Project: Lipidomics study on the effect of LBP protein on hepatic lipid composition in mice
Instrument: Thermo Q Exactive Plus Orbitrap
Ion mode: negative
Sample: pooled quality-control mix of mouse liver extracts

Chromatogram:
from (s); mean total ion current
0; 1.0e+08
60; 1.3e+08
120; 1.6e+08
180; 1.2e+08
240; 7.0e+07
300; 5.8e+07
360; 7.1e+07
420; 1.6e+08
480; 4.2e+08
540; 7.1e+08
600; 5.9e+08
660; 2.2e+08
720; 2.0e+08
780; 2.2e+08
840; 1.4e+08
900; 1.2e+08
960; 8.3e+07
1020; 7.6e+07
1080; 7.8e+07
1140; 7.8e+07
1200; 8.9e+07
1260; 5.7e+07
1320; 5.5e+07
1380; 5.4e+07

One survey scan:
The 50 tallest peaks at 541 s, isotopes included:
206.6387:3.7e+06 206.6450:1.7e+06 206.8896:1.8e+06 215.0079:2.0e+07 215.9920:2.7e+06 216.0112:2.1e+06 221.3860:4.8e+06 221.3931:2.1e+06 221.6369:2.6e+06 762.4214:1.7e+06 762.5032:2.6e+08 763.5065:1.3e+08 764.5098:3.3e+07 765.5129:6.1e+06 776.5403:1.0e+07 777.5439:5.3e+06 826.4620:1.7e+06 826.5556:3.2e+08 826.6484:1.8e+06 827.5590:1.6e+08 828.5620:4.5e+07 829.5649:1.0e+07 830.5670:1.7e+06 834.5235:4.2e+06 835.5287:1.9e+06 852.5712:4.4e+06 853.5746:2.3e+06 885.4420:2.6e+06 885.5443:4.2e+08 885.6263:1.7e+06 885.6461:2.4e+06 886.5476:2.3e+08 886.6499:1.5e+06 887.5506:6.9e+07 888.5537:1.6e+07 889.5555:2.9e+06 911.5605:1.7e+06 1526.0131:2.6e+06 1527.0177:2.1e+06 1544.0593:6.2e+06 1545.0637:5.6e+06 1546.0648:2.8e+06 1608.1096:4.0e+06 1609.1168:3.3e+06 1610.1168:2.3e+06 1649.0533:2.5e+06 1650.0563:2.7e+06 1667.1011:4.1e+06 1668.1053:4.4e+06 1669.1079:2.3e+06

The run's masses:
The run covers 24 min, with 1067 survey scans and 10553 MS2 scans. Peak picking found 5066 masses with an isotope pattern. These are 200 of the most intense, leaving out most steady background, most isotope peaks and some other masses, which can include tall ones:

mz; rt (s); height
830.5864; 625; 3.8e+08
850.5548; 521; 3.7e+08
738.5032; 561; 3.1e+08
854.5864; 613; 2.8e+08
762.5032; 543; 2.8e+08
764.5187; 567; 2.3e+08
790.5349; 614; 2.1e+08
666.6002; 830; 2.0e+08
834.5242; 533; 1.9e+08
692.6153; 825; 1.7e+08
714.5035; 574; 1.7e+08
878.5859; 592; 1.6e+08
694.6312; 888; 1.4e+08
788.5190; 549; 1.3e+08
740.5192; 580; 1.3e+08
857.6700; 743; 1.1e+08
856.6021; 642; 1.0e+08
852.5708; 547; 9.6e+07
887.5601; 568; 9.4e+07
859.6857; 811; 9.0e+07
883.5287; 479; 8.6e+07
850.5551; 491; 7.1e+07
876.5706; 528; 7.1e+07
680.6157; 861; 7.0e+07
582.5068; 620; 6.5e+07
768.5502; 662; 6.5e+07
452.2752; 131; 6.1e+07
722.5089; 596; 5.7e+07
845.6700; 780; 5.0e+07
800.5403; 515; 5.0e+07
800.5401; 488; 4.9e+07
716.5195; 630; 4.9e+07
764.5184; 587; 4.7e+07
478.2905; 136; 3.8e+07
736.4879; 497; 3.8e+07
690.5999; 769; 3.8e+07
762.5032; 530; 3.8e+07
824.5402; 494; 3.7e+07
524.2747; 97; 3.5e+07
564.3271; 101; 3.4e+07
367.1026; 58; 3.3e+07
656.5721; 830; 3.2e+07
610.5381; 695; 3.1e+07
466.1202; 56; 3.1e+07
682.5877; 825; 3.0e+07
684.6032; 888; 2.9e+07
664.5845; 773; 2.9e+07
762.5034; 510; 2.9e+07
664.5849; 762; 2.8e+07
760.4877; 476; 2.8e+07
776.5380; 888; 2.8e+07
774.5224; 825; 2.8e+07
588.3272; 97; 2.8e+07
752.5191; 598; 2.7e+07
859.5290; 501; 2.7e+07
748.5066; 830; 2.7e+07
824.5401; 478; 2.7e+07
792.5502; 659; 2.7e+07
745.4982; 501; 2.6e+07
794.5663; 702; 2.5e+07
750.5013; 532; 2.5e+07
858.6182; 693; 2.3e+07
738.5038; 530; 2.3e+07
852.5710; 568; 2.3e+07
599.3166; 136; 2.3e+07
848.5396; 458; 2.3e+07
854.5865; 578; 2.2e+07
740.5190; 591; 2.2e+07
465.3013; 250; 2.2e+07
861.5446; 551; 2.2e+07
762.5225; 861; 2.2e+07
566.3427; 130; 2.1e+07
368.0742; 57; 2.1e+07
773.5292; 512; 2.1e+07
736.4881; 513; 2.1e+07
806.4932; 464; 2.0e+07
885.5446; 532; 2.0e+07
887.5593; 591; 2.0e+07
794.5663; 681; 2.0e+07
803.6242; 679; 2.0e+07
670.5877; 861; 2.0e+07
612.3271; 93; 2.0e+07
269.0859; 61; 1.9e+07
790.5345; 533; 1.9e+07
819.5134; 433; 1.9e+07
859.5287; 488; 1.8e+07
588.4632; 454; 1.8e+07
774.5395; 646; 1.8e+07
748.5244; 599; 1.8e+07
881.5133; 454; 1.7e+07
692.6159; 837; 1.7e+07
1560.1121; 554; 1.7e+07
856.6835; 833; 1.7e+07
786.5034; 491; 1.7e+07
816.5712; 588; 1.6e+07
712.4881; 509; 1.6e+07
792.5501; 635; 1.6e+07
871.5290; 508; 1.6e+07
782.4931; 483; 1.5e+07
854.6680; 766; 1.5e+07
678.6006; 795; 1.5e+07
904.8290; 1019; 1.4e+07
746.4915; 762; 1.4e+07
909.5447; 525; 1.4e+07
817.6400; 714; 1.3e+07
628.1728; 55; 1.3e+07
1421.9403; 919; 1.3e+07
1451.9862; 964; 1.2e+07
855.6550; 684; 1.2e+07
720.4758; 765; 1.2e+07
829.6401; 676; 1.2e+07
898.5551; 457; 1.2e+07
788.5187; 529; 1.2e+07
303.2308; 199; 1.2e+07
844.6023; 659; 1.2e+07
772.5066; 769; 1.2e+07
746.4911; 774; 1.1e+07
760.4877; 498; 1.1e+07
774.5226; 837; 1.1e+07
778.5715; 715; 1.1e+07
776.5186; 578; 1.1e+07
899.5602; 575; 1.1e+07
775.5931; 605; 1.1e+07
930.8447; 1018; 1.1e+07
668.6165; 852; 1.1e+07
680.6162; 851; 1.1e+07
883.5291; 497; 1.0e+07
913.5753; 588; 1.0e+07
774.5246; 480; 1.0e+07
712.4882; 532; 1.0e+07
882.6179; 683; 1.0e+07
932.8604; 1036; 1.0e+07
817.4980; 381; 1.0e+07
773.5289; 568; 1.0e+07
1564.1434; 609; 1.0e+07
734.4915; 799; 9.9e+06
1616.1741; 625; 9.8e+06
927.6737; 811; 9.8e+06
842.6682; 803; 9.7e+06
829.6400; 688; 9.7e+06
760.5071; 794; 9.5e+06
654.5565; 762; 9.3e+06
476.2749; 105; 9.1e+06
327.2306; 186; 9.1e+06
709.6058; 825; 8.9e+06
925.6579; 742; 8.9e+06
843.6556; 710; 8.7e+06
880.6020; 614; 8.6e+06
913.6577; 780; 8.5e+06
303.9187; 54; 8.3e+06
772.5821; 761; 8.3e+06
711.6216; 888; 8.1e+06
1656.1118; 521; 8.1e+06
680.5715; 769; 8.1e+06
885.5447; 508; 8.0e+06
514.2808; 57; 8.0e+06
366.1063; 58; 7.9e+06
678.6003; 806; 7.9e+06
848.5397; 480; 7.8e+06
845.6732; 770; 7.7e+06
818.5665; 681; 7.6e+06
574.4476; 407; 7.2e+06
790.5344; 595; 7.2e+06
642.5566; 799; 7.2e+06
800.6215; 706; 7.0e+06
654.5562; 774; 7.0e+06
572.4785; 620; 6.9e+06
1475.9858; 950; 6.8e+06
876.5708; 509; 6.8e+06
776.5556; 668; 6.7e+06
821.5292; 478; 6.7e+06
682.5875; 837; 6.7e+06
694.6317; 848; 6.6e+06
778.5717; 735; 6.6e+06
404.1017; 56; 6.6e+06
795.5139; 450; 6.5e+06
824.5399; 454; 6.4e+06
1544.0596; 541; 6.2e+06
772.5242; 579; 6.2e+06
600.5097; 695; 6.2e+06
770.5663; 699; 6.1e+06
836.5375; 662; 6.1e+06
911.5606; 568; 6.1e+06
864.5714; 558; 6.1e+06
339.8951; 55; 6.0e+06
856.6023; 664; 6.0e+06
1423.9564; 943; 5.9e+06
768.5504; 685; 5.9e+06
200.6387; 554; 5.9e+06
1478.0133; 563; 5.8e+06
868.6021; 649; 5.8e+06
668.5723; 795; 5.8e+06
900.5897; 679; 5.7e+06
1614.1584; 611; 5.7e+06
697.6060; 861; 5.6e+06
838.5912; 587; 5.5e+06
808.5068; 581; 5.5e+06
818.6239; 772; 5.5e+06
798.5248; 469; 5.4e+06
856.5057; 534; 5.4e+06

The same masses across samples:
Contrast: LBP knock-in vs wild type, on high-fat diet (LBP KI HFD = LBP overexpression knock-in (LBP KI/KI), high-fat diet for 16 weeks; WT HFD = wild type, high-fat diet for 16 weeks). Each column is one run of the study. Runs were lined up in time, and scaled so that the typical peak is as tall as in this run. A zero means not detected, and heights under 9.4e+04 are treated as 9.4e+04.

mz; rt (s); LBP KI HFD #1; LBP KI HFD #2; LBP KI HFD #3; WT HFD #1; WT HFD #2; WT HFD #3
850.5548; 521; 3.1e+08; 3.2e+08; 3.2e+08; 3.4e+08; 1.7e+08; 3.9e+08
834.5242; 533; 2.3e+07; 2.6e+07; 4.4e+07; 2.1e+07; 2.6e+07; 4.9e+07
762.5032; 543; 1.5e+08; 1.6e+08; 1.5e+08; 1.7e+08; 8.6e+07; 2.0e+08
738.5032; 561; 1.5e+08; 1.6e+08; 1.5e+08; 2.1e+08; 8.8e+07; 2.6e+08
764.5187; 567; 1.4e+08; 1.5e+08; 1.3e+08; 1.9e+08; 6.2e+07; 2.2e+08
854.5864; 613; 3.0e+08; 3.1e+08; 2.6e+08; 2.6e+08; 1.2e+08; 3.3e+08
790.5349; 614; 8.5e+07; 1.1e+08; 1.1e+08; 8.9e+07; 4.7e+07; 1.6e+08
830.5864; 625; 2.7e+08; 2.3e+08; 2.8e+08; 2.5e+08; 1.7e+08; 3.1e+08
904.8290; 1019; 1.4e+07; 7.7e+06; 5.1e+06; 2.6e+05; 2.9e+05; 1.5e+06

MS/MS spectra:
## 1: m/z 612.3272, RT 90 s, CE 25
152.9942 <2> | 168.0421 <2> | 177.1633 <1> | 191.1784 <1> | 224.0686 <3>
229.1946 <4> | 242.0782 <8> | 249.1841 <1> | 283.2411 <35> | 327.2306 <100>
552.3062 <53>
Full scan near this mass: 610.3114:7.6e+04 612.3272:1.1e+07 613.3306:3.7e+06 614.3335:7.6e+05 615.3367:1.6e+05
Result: lysophosphatidylcholine; LPC 22:6; C30H50NO7P; [M+HCOO]-. Double-bond position and branching are not determined.
Peaks:
- 229.1946 = C17H25-
- 242.0782 = C7H17NO6P-
- 283.2411 = C21H31-
- 327.2306 = C22H31O2-
- 552.3062 = C29H47NO7P-

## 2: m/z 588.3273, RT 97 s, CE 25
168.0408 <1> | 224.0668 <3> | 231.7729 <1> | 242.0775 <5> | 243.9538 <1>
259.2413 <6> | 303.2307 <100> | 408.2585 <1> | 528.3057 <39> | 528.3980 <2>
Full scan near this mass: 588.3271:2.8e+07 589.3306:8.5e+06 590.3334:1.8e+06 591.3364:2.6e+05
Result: LPC 20:4, C28H50NO7P, [M+HCOO]-; lysophosphatidylcholine by its class-specific fragments.
Peaks:
- 242.0775 = C7H17NO6P-
- 259.2413 = C19H31-
- 303.2307 = C20H31O2-
- 528.3057 = C27H47NO7P-

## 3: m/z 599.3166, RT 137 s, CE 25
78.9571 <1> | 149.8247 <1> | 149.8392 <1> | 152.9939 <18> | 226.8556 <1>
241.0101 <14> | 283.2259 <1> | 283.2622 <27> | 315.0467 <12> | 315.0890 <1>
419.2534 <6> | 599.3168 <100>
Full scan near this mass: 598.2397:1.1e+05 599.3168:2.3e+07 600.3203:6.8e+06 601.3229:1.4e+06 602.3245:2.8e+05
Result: Lipid: LPI 18:0 (C27H53O12P, [M-H]-).
Peaks:
- 152.9939 = C3H6O5P-
- 241.0101 = C6H10O8P-
- 283.2622 = C18H35O2-
- 315.0467 = C9H16O10P-
- 419.2534 = C21H40O6P-
- 599.3168 = C27H52O12P- (precursor)

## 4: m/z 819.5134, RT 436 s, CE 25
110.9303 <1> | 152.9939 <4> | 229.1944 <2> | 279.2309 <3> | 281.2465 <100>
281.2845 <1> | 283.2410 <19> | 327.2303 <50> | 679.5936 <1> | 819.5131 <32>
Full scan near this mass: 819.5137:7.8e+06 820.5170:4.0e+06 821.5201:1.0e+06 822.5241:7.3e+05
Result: [M-H]- of PG 18:1_22:6, C46H77O10P (rule-based lipid annotation).
Peaks:
- 281.2465 = C18H33O2-
- 283.2410 = C21H31-
- 327.2303 = C22H31O2-
- 819.5131 = C46H76O10P- (precursor)

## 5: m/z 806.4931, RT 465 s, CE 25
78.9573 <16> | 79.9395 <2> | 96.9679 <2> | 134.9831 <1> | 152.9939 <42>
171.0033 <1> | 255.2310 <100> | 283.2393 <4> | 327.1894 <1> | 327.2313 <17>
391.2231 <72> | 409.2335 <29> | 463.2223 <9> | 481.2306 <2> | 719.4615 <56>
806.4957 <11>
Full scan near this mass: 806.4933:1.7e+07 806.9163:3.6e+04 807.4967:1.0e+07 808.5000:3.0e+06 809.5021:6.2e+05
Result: The fragments point to phosphatidylserine: PS 16:0_22:6, C44H74NO10P, [M-H]-.
Peaks:
- 152.9939 = C3H6O5P-
- 255.2310 = C16H31O2-
- 327.2313 = C22H31O2-
- 391.2231 = C19H36O6P-
- 409.2335 = C19H38O7P-
- 463.2223 = C25H36O6P-
- 719.4615 = C41H68O8P-
- 806.4957 = C44H73NO10P- (precursor)

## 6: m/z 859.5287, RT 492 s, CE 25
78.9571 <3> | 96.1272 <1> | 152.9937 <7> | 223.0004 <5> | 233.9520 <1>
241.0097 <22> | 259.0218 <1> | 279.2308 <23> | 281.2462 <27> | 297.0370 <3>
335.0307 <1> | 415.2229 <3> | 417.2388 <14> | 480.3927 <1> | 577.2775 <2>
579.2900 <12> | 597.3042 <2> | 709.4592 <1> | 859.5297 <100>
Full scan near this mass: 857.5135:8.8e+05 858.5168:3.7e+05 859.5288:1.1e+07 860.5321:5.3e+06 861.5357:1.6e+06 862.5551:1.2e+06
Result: [M-H]- of PI 18:1_18:2, C45H81O13P (rule-based lipid annotation). Double-bond positions are not determined.
Peaks:
- 152.9937 = C3H6O5P-
- 223.0004 = C6H8O7P-
- 241.0097 = C6H10O8P-
- 279.2308 = C18H31O2-
- 281.2462 = C18H33O2-
- 335.0307 = C15H12O7P-
- 415.2229 = C21H36O6P-
- 417.2388 = C21H38O6P-
- 579.2900 = C27H48O11P-
- 709.4592 = C36H70O11P-
- 859.5297 = C45H80O13P- (precursor)

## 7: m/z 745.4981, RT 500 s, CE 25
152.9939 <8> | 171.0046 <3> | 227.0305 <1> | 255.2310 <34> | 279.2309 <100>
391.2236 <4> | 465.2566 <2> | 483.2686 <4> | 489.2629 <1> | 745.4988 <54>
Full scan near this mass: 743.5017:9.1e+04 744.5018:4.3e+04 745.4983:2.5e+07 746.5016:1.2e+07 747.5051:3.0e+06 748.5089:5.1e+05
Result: Lipid: PG 16:0_18:2 (C40H75O10P, [M-H]-). Chain lengths come from the fragments; sn-positions and double-bond positions are open.
Peaks:
- 152.9939 = C3H6O5P-
- 255.2310 = C16H31O2-
- 279.2309 = C18H31O2-
- 483.2686 = C22H44O9P-
- 745.4988 = C40H74O10P- (precursor)

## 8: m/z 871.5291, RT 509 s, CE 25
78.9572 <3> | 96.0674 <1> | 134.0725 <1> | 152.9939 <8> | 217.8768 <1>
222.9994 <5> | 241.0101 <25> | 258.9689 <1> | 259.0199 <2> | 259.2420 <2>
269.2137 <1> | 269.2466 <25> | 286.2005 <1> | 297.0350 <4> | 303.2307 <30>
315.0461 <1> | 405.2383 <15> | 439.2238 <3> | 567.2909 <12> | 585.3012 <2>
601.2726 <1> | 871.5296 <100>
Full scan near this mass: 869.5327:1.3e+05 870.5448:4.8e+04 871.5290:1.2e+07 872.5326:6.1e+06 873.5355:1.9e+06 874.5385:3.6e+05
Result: PI 17:0_20:4, C46H81O13P, [M-H]-; phosphatidylinositol by its class-specific fragments.
Peaks:
- 152.9939 = C3H6O5P-
- 222.9994 = C6H8O7P-
- 241.0101 = C6H10O8P-
- 259.0199 = C6H12O9P-
- 259.2420 = C19H31-
- 269.2466 = C17H33O2-
- 297.0350 = C9H14O9P-
- 303.2307 = C20H31O2-
- 405.2383 = C20H38O6P-
- 439.2238 = C30H31O3-
- 567.2909 = C26H48O11P-
- 585.3012 = C26H50O12P-
- 871.5296 = C46H80O13P- (precursor)

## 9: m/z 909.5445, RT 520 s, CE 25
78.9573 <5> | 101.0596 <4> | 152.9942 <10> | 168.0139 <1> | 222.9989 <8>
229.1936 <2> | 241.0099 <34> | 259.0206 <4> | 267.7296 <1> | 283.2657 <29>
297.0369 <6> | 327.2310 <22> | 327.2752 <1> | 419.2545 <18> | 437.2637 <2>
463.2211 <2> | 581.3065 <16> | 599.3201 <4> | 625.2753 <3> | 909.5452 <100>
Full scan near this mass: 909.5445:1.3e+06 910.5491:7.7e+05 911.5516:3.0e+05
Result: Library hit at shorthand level: PI 40:6 | C49H83O13P | [M-H]-. Class: phosphatidylinositol.
Peaks:
- 152.9942 = C3H6O5P-
- 222.9989 = C6H8O7P-
- 229.1936 = C17H25-
- 241.0099 = C6H10O8P-
- 259.0206 = C6H12O9P-
- 327.2310 = C22H31O2-
- 419.2545 = C21H40O6P-
- 437.2637 = C21H42O7P-
- 463.2211 = C25H36O6P-
- 581.3065 = C27H50O11P-
- 909.5452 = C49H82O13P- (precursor)

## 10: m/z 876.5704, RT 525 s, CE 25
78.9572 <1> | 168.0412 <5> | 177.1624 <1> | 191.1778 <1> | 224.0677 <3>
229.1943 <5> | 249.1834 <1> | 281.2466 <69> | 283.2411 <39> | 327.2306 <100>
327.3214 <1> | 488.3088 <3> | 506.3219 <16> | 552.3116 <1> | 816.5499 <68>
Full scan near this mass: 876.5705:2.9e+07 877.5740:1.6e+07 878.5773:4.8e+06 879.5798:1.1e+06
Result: PC 18:1_22:6, C48H82NO8P, [M+HCOO]-; phosphatidylcholine by its class-specific fragments. Chain lengths come from the fragments; sn-positions and double-bond positions are open.
Peaks:
- 168.0412 = C4H11NO4P-
- 229.1943 = C17H25-
- 281.2466 = C18H33O2-
- 283.2411 = C21H31-
- 327.2306 = C22H31O2-
- 506.3219 = C25H49NO7P-
- 816.5499 = C47H79NO8P-

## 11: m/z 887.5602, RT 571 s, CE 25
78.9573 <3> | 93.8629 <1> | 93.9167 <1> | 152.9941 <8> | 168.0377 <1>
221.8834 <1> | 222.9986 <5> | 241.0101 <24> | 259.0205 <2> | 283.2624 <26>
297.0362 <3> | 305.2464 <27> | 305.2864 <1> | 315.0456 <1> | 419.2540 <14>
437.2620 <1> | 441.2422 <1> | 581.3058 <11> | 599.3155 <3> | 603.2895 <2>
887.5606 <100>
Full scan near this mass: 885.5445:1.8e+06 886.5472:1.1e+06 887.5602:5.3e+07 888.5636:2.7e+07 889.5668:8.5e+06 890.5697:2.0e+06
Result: The fragments point to phosphatidylinositol: PI 18:0_20:3, C47H85O13P, [M-H]-. Chain lengths come from the fragments; sn-positions and double-bond positions are open.
Peaks:
- 152.9941 = C3H6O5P-
- 222.9986 = C6H8O7P-
- 241.0101 = C6H10O8P-
- 259.0205 = C6H12O9P-
- 283.2624 = C18H35O2-
- 297.0362 = C9H14O9P-
- 305.2464 = C20H33O2-
- 419.2540 = C21H40O6P-
- 581.3058 = C27H50O11P-
- 599.3155 = C27H52O12P-
- 603.2895 = C29H48O11P-
- 887.5606 = C47H84O13P- (precursor)

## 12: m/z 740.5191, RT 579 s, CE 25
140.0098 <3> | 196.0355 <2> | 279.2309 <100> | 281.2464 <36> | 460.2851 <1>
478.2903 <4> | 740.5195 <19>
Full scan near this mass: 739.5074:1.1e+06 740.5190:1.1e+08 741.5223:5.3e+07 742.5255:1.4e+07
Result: phosphatidylethanolamine; PE 18:1_18:2; C41H76NO8P; [M-H]-.
Peaks:
- 279.2309 = C18H31O2-
- 281.2464 = C18H33O2-
- 478.2903 = C23H45NO7P-
- 740.5195 = C41H75NO8P- (precursor)

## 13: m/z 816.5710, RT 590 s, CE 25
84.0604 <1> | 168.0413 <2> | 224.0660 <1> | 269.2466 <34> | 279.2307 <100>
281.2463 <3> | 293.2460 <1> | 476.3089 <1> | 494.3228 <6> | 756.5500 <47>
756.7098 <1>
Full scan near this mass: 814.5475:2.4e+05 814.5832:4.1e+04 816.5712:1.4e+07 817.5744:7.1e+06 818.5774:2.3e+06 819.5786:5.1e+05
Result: PC 17:0_18:2, C43H82NO8P, [M+HCOO]-; phosphatidylcholine by its class-specific fragments.
Peaks:
- 269.2466 = C17H33O2-
- 279.2307 = C18H31O2-
- 494.3228 = C24H49NO7P-
- 756.5500 = C42H79NO8P-

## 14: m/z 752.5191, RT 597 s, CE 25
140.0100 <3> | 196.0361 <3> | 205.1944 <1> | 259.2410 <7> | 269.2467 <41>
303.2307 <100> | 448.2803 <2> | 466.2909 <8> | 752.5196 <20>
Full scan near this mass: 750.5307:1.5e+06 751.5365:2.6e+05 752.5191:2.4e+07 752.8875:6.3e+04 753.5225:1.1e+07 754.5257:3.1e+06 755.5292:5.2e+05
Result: phosphatidylethanolamine; PE 17:0_20:4; C42H76NO8P; [M-H]-. Double-bond positions are not determined.
Peaks:
- 259.2410 = C19H31-
- 269.2467 = C17H33O2-
- 303.2307 = C20H31O2-
- 466.2909 = C22H45NO7P-
- 752.5196 = C42H75NO8P- (precursor)

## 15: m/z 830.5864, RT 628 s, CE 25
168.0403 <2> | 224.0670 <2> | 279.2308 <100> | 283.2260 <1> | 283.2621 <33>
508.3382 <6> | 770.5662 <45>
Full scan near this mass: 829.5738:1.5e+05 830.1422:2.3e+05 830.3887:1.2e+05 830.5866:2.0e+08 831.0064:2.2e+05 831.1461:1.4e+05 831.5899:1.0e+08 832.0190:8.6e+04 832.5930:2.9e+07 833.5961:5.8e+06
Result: PC 18:0_18:2, C44H84NO8P, [M+HCOO]-; phosphatidylcholine by its class-specific fragments.
Peaks:
- 279.2308 = C18H31O2-
- 283.2621 = C18H35O2-
- 508.3382 = C25H51NO7P-
- 770.5662 = C43H81NO8P-

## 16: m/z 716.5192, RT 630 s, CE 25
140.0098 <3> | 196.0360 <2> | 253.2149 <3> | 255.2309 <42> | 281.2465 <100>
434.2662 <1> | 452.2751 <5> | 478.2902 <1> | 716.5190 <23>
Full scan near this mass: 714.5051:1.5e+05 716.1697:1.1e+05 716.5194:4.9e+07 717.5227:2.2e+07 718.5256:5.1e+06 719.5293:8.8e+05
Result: The fragments point to phosphatidylethanolamine: PE 16:0_18:1, C39H76NO8P, [M-H]-.
Peaks:
- 255.2309 = C16H31O2-
- 281.2465 = C18H33O2-
- 452.2751 = C21H43NO7P-
- 716.5190 = C39H75NO8P- (precursor)

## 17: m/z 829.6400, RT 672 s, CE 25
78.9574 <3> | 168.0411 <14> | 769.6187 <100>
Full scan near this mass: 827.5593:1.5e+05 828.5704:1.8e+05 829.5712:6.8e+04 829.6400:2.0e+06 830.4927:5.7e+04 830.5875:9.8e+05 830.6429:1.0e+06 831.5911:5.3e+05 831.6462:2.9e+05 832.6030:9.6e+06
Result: Lipid SM 40:2;O2 (C45H89N2O6P, [M+HCOO]-); chains and positions are not fixed. Confidence 0.91.
Peaks:
- 168.0411 = C4H11NO4P-
- 769.6187 = C44H86N2O6P-

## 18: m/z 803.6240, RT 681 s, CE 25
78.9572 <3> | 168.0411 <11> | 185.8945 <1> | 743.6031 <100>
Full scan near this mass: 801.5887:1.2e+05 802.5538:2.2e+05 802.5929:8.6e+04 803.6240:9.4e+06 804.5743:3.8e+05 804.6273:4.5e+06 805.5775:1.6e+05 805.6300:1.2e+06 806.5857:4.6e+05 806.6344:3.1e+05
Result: Lipid SM 38:1;O2 (C43H87N2O6P, [M+HCOO]-); chains and positions are not fixed. Confidence 0.99.
Peaks:
- 168.0411 = C4H11NO4P-
- 743.6031 = C42H84N2O6P-

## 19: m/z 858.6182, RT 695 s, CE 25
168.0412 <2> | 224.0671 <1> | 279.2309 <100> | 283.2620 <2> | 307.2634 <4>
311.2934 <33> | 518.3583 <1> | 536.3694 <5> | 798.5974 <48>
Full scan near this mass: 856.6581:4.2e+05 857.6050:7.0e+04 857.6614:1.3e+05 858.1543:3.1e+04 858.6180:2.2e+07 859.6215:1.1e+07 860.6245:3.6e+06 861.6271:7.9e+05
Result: Fragments are those of a phosphatidylcholine. Mass fits PC 18:2_20:0, C46H88NO8P, as [M+HCOO]-.
Peaks:
- 279.2309 = C18H31O2-
- 311.2934 = C20H39O2-
- 536.3694 = C27H55NO7P-
- 798.5974 = C45H85NO8P-

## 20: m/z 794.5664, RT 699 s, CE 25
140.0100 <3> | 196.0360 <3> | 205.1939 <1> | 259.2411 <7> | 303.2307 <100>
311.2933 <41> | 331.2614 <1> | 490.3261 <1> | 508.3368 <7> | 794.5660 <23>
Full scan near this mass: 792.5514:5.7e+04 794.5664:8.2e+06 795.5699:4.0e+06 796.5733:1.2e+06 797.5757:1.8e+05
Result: The fragments point to phosphatidylethanolamine: PE 20:0_20:4, C45H82NO8P, [M-H]-. Chain lengths come from the fragments; sn-positions and double-bond positions are open.
Peaks:
- 259.2411 = C19H31-
- 303.2307 = C20H31O2-
- 311.2933 = C20H39O2-
- 508.3368 = C25H51NO7P-
- 794.5660 = C45H81NO8P- (precursor)

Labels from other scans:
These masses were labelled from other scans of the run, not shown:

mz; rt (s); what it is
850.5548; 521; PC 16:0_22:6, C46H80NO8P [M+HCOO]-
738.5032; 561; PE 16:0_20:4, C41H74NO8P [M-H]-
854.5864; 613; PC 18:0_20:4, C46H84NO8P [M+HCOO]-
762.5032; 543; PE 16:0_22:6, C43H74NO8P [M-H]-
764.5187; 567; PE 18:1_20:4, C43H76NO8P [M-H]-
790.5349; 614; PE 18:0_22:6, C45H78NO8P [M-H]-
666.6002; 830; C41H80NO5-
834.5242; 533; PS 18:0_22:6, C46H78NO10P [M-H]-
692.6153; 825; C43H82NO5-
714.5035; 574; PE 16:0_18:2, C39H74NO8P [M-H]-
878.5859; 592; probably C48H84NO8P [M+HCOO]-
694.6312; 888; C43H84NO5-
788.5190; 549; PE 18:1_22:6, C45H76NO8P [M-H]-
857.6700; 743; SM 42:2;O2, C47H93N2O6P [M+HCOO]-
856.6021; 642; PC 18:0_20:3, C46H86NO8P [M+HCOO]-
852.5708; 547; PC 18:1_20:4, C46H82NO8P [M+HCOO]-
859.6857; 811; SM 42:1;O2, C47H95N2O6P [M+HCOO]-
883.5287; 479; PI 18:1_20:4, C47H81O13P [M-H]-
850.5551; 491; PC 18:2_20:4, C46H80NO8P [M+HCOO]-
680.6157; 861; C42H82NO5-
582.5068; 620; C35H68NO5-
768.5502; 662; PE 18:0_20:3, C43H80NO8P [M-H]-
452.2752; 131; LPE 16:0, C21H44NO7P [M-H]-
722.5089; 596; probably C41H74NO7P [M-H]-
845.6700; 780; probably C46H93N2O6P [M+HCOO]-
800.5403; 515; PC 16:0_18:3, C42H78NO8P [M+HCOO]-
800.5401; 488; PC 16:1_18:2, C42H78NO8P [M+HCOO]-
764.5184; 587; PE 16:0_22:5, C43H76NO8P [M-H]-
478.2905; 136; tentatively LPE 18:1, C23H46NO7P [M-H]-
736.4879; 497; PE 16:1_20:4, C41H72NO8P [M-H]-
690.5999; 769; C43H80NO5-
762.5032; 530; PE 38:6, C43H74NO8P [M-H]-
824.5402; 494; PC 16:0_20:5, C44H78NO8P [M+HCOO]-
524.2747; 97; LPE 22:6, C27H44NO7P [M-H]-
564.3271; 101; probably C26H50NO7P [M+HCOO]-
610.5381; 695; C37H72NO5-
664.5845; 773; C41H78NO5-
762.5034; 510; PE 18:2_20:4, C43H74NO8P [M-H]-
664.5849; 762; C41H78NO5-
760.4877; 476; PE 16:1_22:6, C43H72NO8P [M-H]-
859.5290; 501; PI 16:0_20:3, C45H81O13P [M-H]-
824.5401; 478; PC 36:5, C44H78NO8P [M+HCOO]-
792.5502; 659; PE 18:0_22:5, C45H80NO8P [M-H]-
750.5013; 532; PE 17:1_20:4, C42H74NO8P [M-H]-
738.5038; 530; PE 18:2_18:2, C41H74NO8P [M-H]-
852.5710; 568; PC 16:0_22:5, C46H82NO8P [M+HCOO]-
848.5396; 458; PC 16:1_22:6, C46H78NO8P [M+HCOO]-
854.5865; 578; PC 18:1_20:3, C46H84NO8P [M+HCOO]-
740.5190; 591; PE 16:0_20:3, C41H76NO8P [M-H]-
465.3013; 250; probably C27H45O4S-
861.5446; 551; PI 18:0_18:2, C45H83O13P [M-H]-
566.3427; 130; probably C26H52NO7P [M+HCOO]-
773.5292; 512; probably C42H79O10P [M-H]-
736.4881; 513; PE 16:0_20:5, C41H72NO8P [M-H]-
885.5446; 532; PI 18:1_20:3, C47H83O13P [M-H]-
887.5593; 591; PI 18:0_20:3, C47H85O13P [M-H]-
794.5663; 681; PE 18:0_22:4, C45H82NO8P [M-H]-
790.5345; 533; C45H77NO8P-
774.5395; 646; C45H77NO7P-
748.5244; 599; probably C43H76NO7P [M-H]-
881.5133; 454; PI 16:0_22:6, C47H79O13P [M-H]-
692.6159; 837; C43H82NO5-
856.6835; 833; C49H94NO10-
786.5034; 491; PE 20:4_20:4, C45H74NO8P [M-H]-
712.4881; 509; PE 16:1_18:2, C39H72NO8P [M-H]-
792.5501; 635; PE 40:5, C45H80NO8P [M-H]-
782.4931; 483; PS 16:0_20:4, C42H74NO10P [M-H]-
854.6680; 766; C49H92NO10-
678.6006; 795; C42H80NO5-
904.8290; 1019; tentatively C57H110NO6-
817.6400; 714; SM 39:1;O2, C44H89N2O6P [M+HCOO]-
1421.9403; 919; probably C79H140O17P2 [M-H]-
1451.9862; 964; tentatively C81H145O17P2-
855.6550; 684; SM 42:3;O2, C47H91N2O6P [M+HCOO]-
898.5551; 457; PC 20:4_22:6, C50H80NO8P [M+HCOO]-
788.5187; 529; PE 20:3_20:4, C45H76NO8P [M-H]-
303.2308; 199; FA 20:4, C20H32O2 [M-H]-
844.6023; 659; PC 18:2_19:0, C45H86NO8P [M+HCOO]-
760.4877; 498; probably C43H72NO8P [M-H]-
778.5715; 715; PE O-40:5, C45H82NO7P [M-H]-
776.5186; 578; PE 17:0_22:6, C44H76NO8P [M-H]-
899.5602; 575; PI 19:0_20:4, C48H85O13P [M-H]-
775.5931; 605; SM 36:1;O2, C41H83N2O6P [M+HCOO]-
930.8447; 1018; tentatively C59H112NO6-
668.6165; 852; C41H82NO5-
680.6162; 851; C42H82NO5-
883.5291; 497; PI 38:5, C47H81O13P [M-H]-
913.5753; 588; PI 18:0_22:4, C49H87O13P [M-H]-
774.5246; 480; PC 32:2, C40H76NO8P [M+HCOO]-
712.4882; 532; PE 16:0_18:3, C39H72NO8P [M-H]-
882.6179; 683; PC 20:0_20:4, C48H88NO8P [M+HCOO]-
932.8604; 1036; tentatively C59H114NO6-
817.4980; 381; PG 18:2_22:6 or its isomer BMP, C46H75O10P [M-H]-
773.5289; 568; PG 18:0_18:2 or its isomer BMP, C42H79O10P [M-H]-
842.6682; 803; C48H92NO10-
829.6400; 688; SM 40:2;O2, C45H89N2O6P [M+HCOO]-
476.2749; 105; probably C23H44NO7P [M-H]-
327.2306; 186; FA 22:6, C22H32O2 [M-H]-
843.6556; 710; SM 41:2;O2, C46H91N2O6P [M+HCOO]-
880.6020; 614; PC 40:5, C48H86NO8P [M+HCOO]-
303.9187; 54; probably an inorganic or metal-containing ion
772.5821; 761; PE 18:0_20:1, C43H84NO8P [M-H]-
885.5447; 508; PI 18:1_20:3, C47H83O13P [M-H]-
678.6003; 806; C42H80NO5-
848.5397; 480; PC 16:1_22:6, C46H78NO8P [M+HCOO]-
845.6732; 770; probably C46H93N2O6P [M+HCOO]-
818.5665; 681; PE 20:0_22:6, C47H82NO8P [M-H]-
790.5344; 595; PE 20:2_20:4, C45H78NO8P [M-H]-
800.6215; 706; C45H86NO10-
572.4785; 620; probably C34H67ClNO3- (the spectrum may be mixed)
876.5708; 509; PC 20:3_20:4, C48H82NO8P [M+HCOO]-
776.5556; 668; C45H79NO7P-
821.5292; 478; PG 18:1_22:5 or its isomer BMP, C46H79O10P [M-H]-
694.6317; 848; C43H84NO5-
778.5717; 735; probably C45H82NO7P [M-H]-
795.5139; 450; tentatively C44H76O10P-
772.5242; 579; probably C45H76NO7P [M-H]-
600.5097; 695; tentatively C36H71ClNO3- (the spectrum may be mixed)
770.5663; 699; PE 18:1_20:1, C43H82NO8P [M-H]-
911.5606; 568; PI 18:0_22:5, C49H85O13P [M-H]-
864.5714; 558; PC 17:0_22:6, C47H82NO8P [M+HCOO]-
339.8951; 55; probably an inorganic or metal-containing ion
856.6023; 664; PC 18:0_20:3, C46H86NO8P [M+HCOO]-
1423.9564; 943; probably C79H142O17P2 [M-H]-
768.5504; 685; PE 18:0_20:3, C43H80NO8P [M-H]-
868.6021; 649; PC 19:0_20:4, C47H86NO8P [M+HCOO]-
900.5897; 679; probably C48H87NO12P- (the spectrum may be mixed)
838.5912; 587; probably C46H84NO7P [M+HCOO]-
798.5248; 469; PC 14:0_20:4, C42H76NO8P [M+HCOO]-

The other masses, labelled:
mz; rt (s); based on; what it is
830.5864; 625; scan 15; PC 18:0_18:2, C44H84NO8P [M+HCOO]-
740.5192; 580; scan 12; PE 18:1_18:2, C41H76NO8P [M-H]-
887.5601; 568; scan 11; PI 18:0_20:3, C47H85O13P [M-H]-
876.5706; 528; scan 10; PC 18:1_22:6, C48H82NO8P [M+HCOO]-
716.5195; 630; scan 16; PE 16:0_18:1, C39H76NO8P [M-H]-
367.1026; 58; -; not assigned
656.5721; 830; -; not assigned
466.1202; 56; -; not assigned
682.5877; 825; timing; probably [M+Cl]- of the molecule that gives 692.6153 (C42H81NO3)
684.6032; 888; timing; probably [M+Cl]- of the molecule that gives 694.6312 (C42H83NO3)
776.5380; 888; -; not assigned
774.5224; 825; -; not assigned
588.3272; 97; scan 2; LPC 20:4, C28H50NO7P [M+HCOO]-
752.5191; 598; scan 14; PE 17:0_20:4, C42H76NO8P [M-H]-
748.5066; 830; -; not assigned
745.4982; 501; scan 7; PG 16:0_18:2 or its isomer BMP, C40H75O10P [M-H]-
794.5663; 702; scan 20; PE 20:0_20:4, C45H82NO8P [M-H]-
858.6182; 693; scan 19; PC 18:2_20:0, C46H88NO8P [M+HCOO]-
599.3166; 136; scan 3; LPI 18:0, C27H53O12P [M-H]-
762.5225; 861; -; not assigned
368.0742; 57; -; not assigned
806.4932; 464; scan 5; PS 16:0_22:6, C44H74NO10P [M-H]-
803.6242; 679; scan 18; SM 38:1;O2, C43H87N2O6P [M+HCOO]-
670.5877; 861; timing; probably [M+Cl]- of the molecule that gives 680.6157 (C41H81NO3)
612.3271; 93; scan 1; LPC 22:6, C30H50NO7P [M+HCOO]-
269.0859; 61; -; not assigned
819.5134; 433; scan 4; PG 18:1_22:6 or its isomer BMP, C46H77O10P [M-H]-
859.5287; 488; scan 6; PI 18:1_18:2, C45H81O13P [M-H]-
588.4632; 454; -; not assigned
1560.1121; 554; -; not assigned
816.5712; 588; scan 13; PC 17:0_18:2, C43H82NO8P [M+HCOO]-
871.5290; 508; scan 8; PI 17:0_20:4, C46H81O13P [M-H]-
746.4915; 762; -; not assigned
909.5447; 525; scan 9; putatively PI 40:6, C49H83O13P [M-H]-
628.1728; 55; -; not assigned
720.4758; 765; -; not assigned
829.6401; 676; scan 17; SM 40:2;O2, C45H89N2O6P [M+HCOO]-
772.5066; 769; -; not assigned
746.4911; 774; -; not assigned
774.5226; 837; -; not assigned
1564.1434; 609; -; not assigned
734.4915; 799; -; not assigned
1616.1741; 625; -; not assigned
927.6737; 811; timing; probably [M+HCOO+HCOONa]- of the molecule that gives 859.6857 (SM 42:1;O2)
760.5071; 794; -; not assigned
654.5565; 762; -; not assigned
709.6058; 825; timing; probably [M+NO3]- of the molecule that gives 692.6153 (C42H81NO3)
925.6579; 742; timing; probably [M+HCOO+HCOONa]- of the molecule that gives 857.6700 (SM 42:2;O2)
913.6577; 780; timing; probably [M+HCOO+HCOONa]- of the molecule that gives 845.6700 (C46H93N2O6P)
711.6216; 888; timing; probably [M+NO3]- of the molecule that gives 694.6312 (C42H83NO3)
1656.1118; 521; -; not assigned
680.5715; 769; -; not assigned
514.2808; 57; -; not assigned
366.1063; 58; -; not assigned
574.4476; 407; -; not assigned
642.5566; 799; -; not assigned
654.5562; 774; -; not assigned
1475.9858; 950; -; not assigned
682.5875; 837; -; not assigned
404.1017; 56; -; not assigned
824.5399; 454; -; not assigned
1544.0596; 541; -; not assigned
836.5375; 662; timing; probably [M-H+HCOONa]- of the molecule that gives 768.5502 (PE 18:0_20:3)
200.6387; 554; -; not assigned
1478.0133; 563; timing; probably [2M-H]- of the molecule that gives 738.5032 (PE 16:0_20:4)
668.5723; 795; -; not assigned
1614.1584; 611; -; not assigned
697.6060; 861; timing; probably [M+NO3]- of the molecule that gives 680.6157 (C41H81NO3)
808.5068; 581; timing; probably [M-H+HCOONa]- of the molecule that gives 740.5192 (PE 18:1_18:2)
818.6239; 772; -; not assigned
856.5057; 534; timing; probably [M+Na-2H]- of the molecule that gives 834.5242 (PS 18:0_22:6)

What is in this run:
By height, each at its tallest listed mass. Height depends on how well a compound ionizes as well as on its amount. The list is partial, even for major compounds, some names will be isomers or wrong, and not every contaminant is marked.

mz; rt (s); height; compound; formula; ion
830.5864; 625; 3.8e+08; PC 18:0_18:2; C44H84NO8P; [M+HCOO]-
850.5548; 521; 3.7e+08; PC 16:0_22:6; C46H80NO8P; [M+HCOO]-
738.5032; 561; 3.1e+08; PE 16:0_20:4; C41H74NO8P; [M-H]-
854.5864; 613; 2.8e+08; PC 18:0_20:4; C46H84NO8P; [M+HCOO]-
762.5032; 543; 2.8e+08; PE 16:0_22:6; C43H74NO8P; [M-H]-
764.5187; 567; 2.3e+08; PE 18:1_20:4; C43H76NO8P; [M-H]-
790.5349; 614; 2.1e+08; PE 18:0_22:6; C45H78NO8P; [M-H]-
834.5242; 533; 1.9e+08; PS 18:0_22:6; C46H78NO10P; [M-H]-
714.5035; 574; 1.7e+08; PE 16:0_18:2; C39H74NO8P; [M-H]-
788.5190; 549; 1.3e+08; PE 18:1_22:6; C45H76NO8P; [M-H]-
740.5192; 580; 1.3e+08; PE 18:1_18:2; C41H76NO8P; [M-H]-
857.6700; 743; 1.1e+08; SM 42:2;O2; C47H93N2O6P; [M+HCOO]-
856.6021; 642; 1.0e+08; PC 18:0_20:3; C46H86NO8P; [M+HCOO]-
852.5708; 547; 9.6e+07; PC 18:1_20:4; C46H82NO8P; [M+HCOO]-
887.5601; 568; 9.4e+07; PI 18:0_20:3; C47H85O13P; [M-H]-
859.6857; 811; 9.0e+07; SM 42:1;O2; C47H95N2O6P; [M+HCOO]-
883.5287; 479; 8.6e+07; PI 18:1_20:4; C47H81O13P; [M-H]-
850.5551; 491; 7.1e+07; PC 18:2_20:4; C46H80NO8P; [M+HCOO]-
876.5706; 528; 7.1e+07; PC 18:1_22:6; C48H82NO8P; [M+HCOO]-
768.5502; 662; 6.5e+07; PE 18:0_20:3; C43H80NO8P; [M-H]-
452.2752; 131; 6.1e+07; LPE 16:0; C21H44NO7P; [M-H]-
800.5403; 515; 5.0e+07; PC 16:0_18:3; C42H78NO8P; [M+HCOO]-
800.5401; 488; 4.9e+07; PC 16:1_18:2; C42H78NO8P; [M+HCOO]-
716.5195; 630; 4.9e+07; PE 16:0_18:1; C39H76NO8P; [M-H]-
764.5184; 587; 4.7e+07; PE 16:0_22:5; C43H76NO8P; [M-H]-
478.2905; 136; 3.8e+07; tentatively LPE 18:1; C23H46NO7P; [M-H]-
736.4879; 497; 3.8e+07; PE 16:1_20:4; C41H72NO8P; [M-H]-
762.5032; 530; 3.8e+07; PE 38:6; C43H74NO8P; [M-H]-
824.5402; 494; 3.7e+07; PC 16:0_20:5; C44H78NO8P; [M+HCOO]-
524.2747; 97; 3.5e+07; LPE 22:6; C27H44NO7P; [M-H]-
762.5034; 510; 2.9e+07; PE 18:2_20:4; C43H74NO8P; [M-H]-
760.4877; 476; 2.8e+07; PE 16:1_22:6; C43H72NO8P; [M-H]-
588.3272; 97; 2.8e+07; LPC 20:4; C28H50NO7P; [M+HCOO]-
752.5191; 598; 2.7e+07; PE 17:0_20:4; C42H76NO8P; [M-H]-
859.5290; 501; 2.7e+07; PI 16:0_20:3; C45H81O13P; [M-H]-
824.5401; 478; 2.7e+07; PC 36:5; C44H78NO8P; [M+HCOO]-
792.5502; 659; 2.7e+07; PE 18:0_22:5; C45H80NO8P; [M-H]-
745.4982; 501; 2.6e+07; PG 16:0_18:2 or its isomer BMP; C40H75O10P; [M-H]-
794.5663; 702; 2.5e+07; PE 20:0_20:4; C45H82NO8P; [M-H]-
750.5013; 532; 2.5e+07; PE 17:1_20:4; C42H74NO8P; [M-H]-
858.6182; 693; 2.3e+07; PC 18:2_20:0; C46H88NO8P; [M+HCOO]-
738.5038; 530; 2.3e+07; PE 18:2_18:2; C41H74NO8P; [M-H]-
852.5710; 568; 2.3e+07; PC 16:0_22:5; C46H82NO8P; [M+HCOO]-
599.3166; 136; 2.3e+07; LPI 18:0; C27H53O12P; [M-H]-
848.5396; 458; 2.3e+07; PC 16:1_22:6; C46H78NO8P; [M+HCOO]-
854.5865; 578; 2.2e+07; PC 18:1_20:3; C46H84NO8P; [M+HCOO]-
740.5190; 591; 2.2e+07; PE 16:0_20:3; C41H76NO8P; [M-H]-
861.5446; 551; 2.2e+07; PI 18:0_18:2; C45H83O13P; [M-H]-
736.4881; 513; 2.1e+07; PE 16:0_20:5; C41H72NO8P; [M-H]-
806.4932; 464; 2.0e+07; PS 16:0_22:6; C44H74NO10P; [M-H]-
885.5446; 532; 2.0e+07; PI 18:1_20:3; C47H83O13P; [M-H]-
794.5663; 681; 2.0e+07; PE 18:0_22:4; C45H82NO8P; [M-H]-
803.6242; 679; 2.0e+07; SM 38:1;O2; C43H87N2O6P; [M+HCOO]-
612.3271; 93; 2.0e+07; LPC 22:6; C30H50NO7P; [M+HCOO]-
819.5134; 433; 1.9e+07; PG 18:1_22:6 or its isomer BMP; C46H77O10P; [M-H]-
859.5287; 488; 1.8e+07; PI 18:1_18:2; C45H81O13P; [M-H]-
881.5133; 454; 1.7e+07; PI 16:0_22:6; C47H79O13P; [M-H]-
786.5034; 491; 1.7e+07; PE 20:4_20:4; C45H74NO8P; [M-H]-
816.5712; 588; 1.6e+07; PC 17:0_18:2; C43H82NO8P; [M+HCOO]-
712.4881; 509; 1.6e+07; PE 16:1_18:2; C39H72NO8P; [M-H]-
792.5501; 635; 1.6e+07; PE 40:5; C45H80NO8P; [M-H]-
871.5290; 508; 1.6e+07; PI 17:0_20:4; C46H81O13P; [M-H]-
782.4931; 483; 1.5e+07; PS 16:0_20:4; C42H74NO10P; [M-H]-
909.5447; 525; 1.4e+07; putatively PI 40:6; C49H83O13P; [M-H]-
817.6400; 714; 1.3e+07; SM 39:1;O2; C44H89N2O6P; [M+HCOO]-
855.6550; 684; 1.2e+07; SM 42:3;O2; C47H91N2O6P; [M+HCOO]-
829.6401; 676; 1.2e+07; SM 40:2;O2; C45H89N2O6P; [M+HCOO]-
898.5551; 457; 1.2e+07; PC 20:4_22:6; C50H80NO8P; [M+HCOO]-
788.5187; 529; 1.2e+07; PE 20:3_20:4; C45H76NO8P; [M-H]-
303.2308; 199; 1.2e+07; FA 20:4; C20H32O2; [M-H]-

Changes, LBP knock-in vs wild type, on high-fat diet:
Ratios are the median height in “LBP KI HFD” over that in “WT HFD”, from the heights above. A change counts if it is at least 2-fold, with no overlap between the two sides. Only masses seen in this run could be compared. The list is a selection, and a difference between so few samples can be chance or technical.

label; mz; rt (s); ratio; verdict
tentatively C57H110NO6-; 904.8290; 1019; 27; up in LBP KI HFD
PE 18:0_22:6, C45H78NO8P [M-H]-; 790.5349; 614; 1.2; no clear difference
PC 18:0_20:4, C46H84NO8P [M+HCOO]-; 854.5864; 613; 1.2; no clear difference
PC 18:0_18:2, C44H84NO8P [M+HCOO]-; 830.5864; 625; 1.1; no clear difference
PS 18:0_22:6, C46H78NO10P [M-H]-; 834.5242; 533; 1; no clear difference
PC 16:0_22:6, C46H80NO8P [M+HCOO]-; 850.5548; 521; 0.94; no clear difference
PE 16:0_22:6, C43H74NO8P [M-H]-; 762.5032; 543; 0.88; no clear difference
PE 18:1_20:4, C43H76NO8P [M-H]-; 764.5187; 567; 0.74; no clear difference
PE 16:0_20:4, C41H74NO8P [M-H]-; 738.5032; 561; 0.71; no clear difference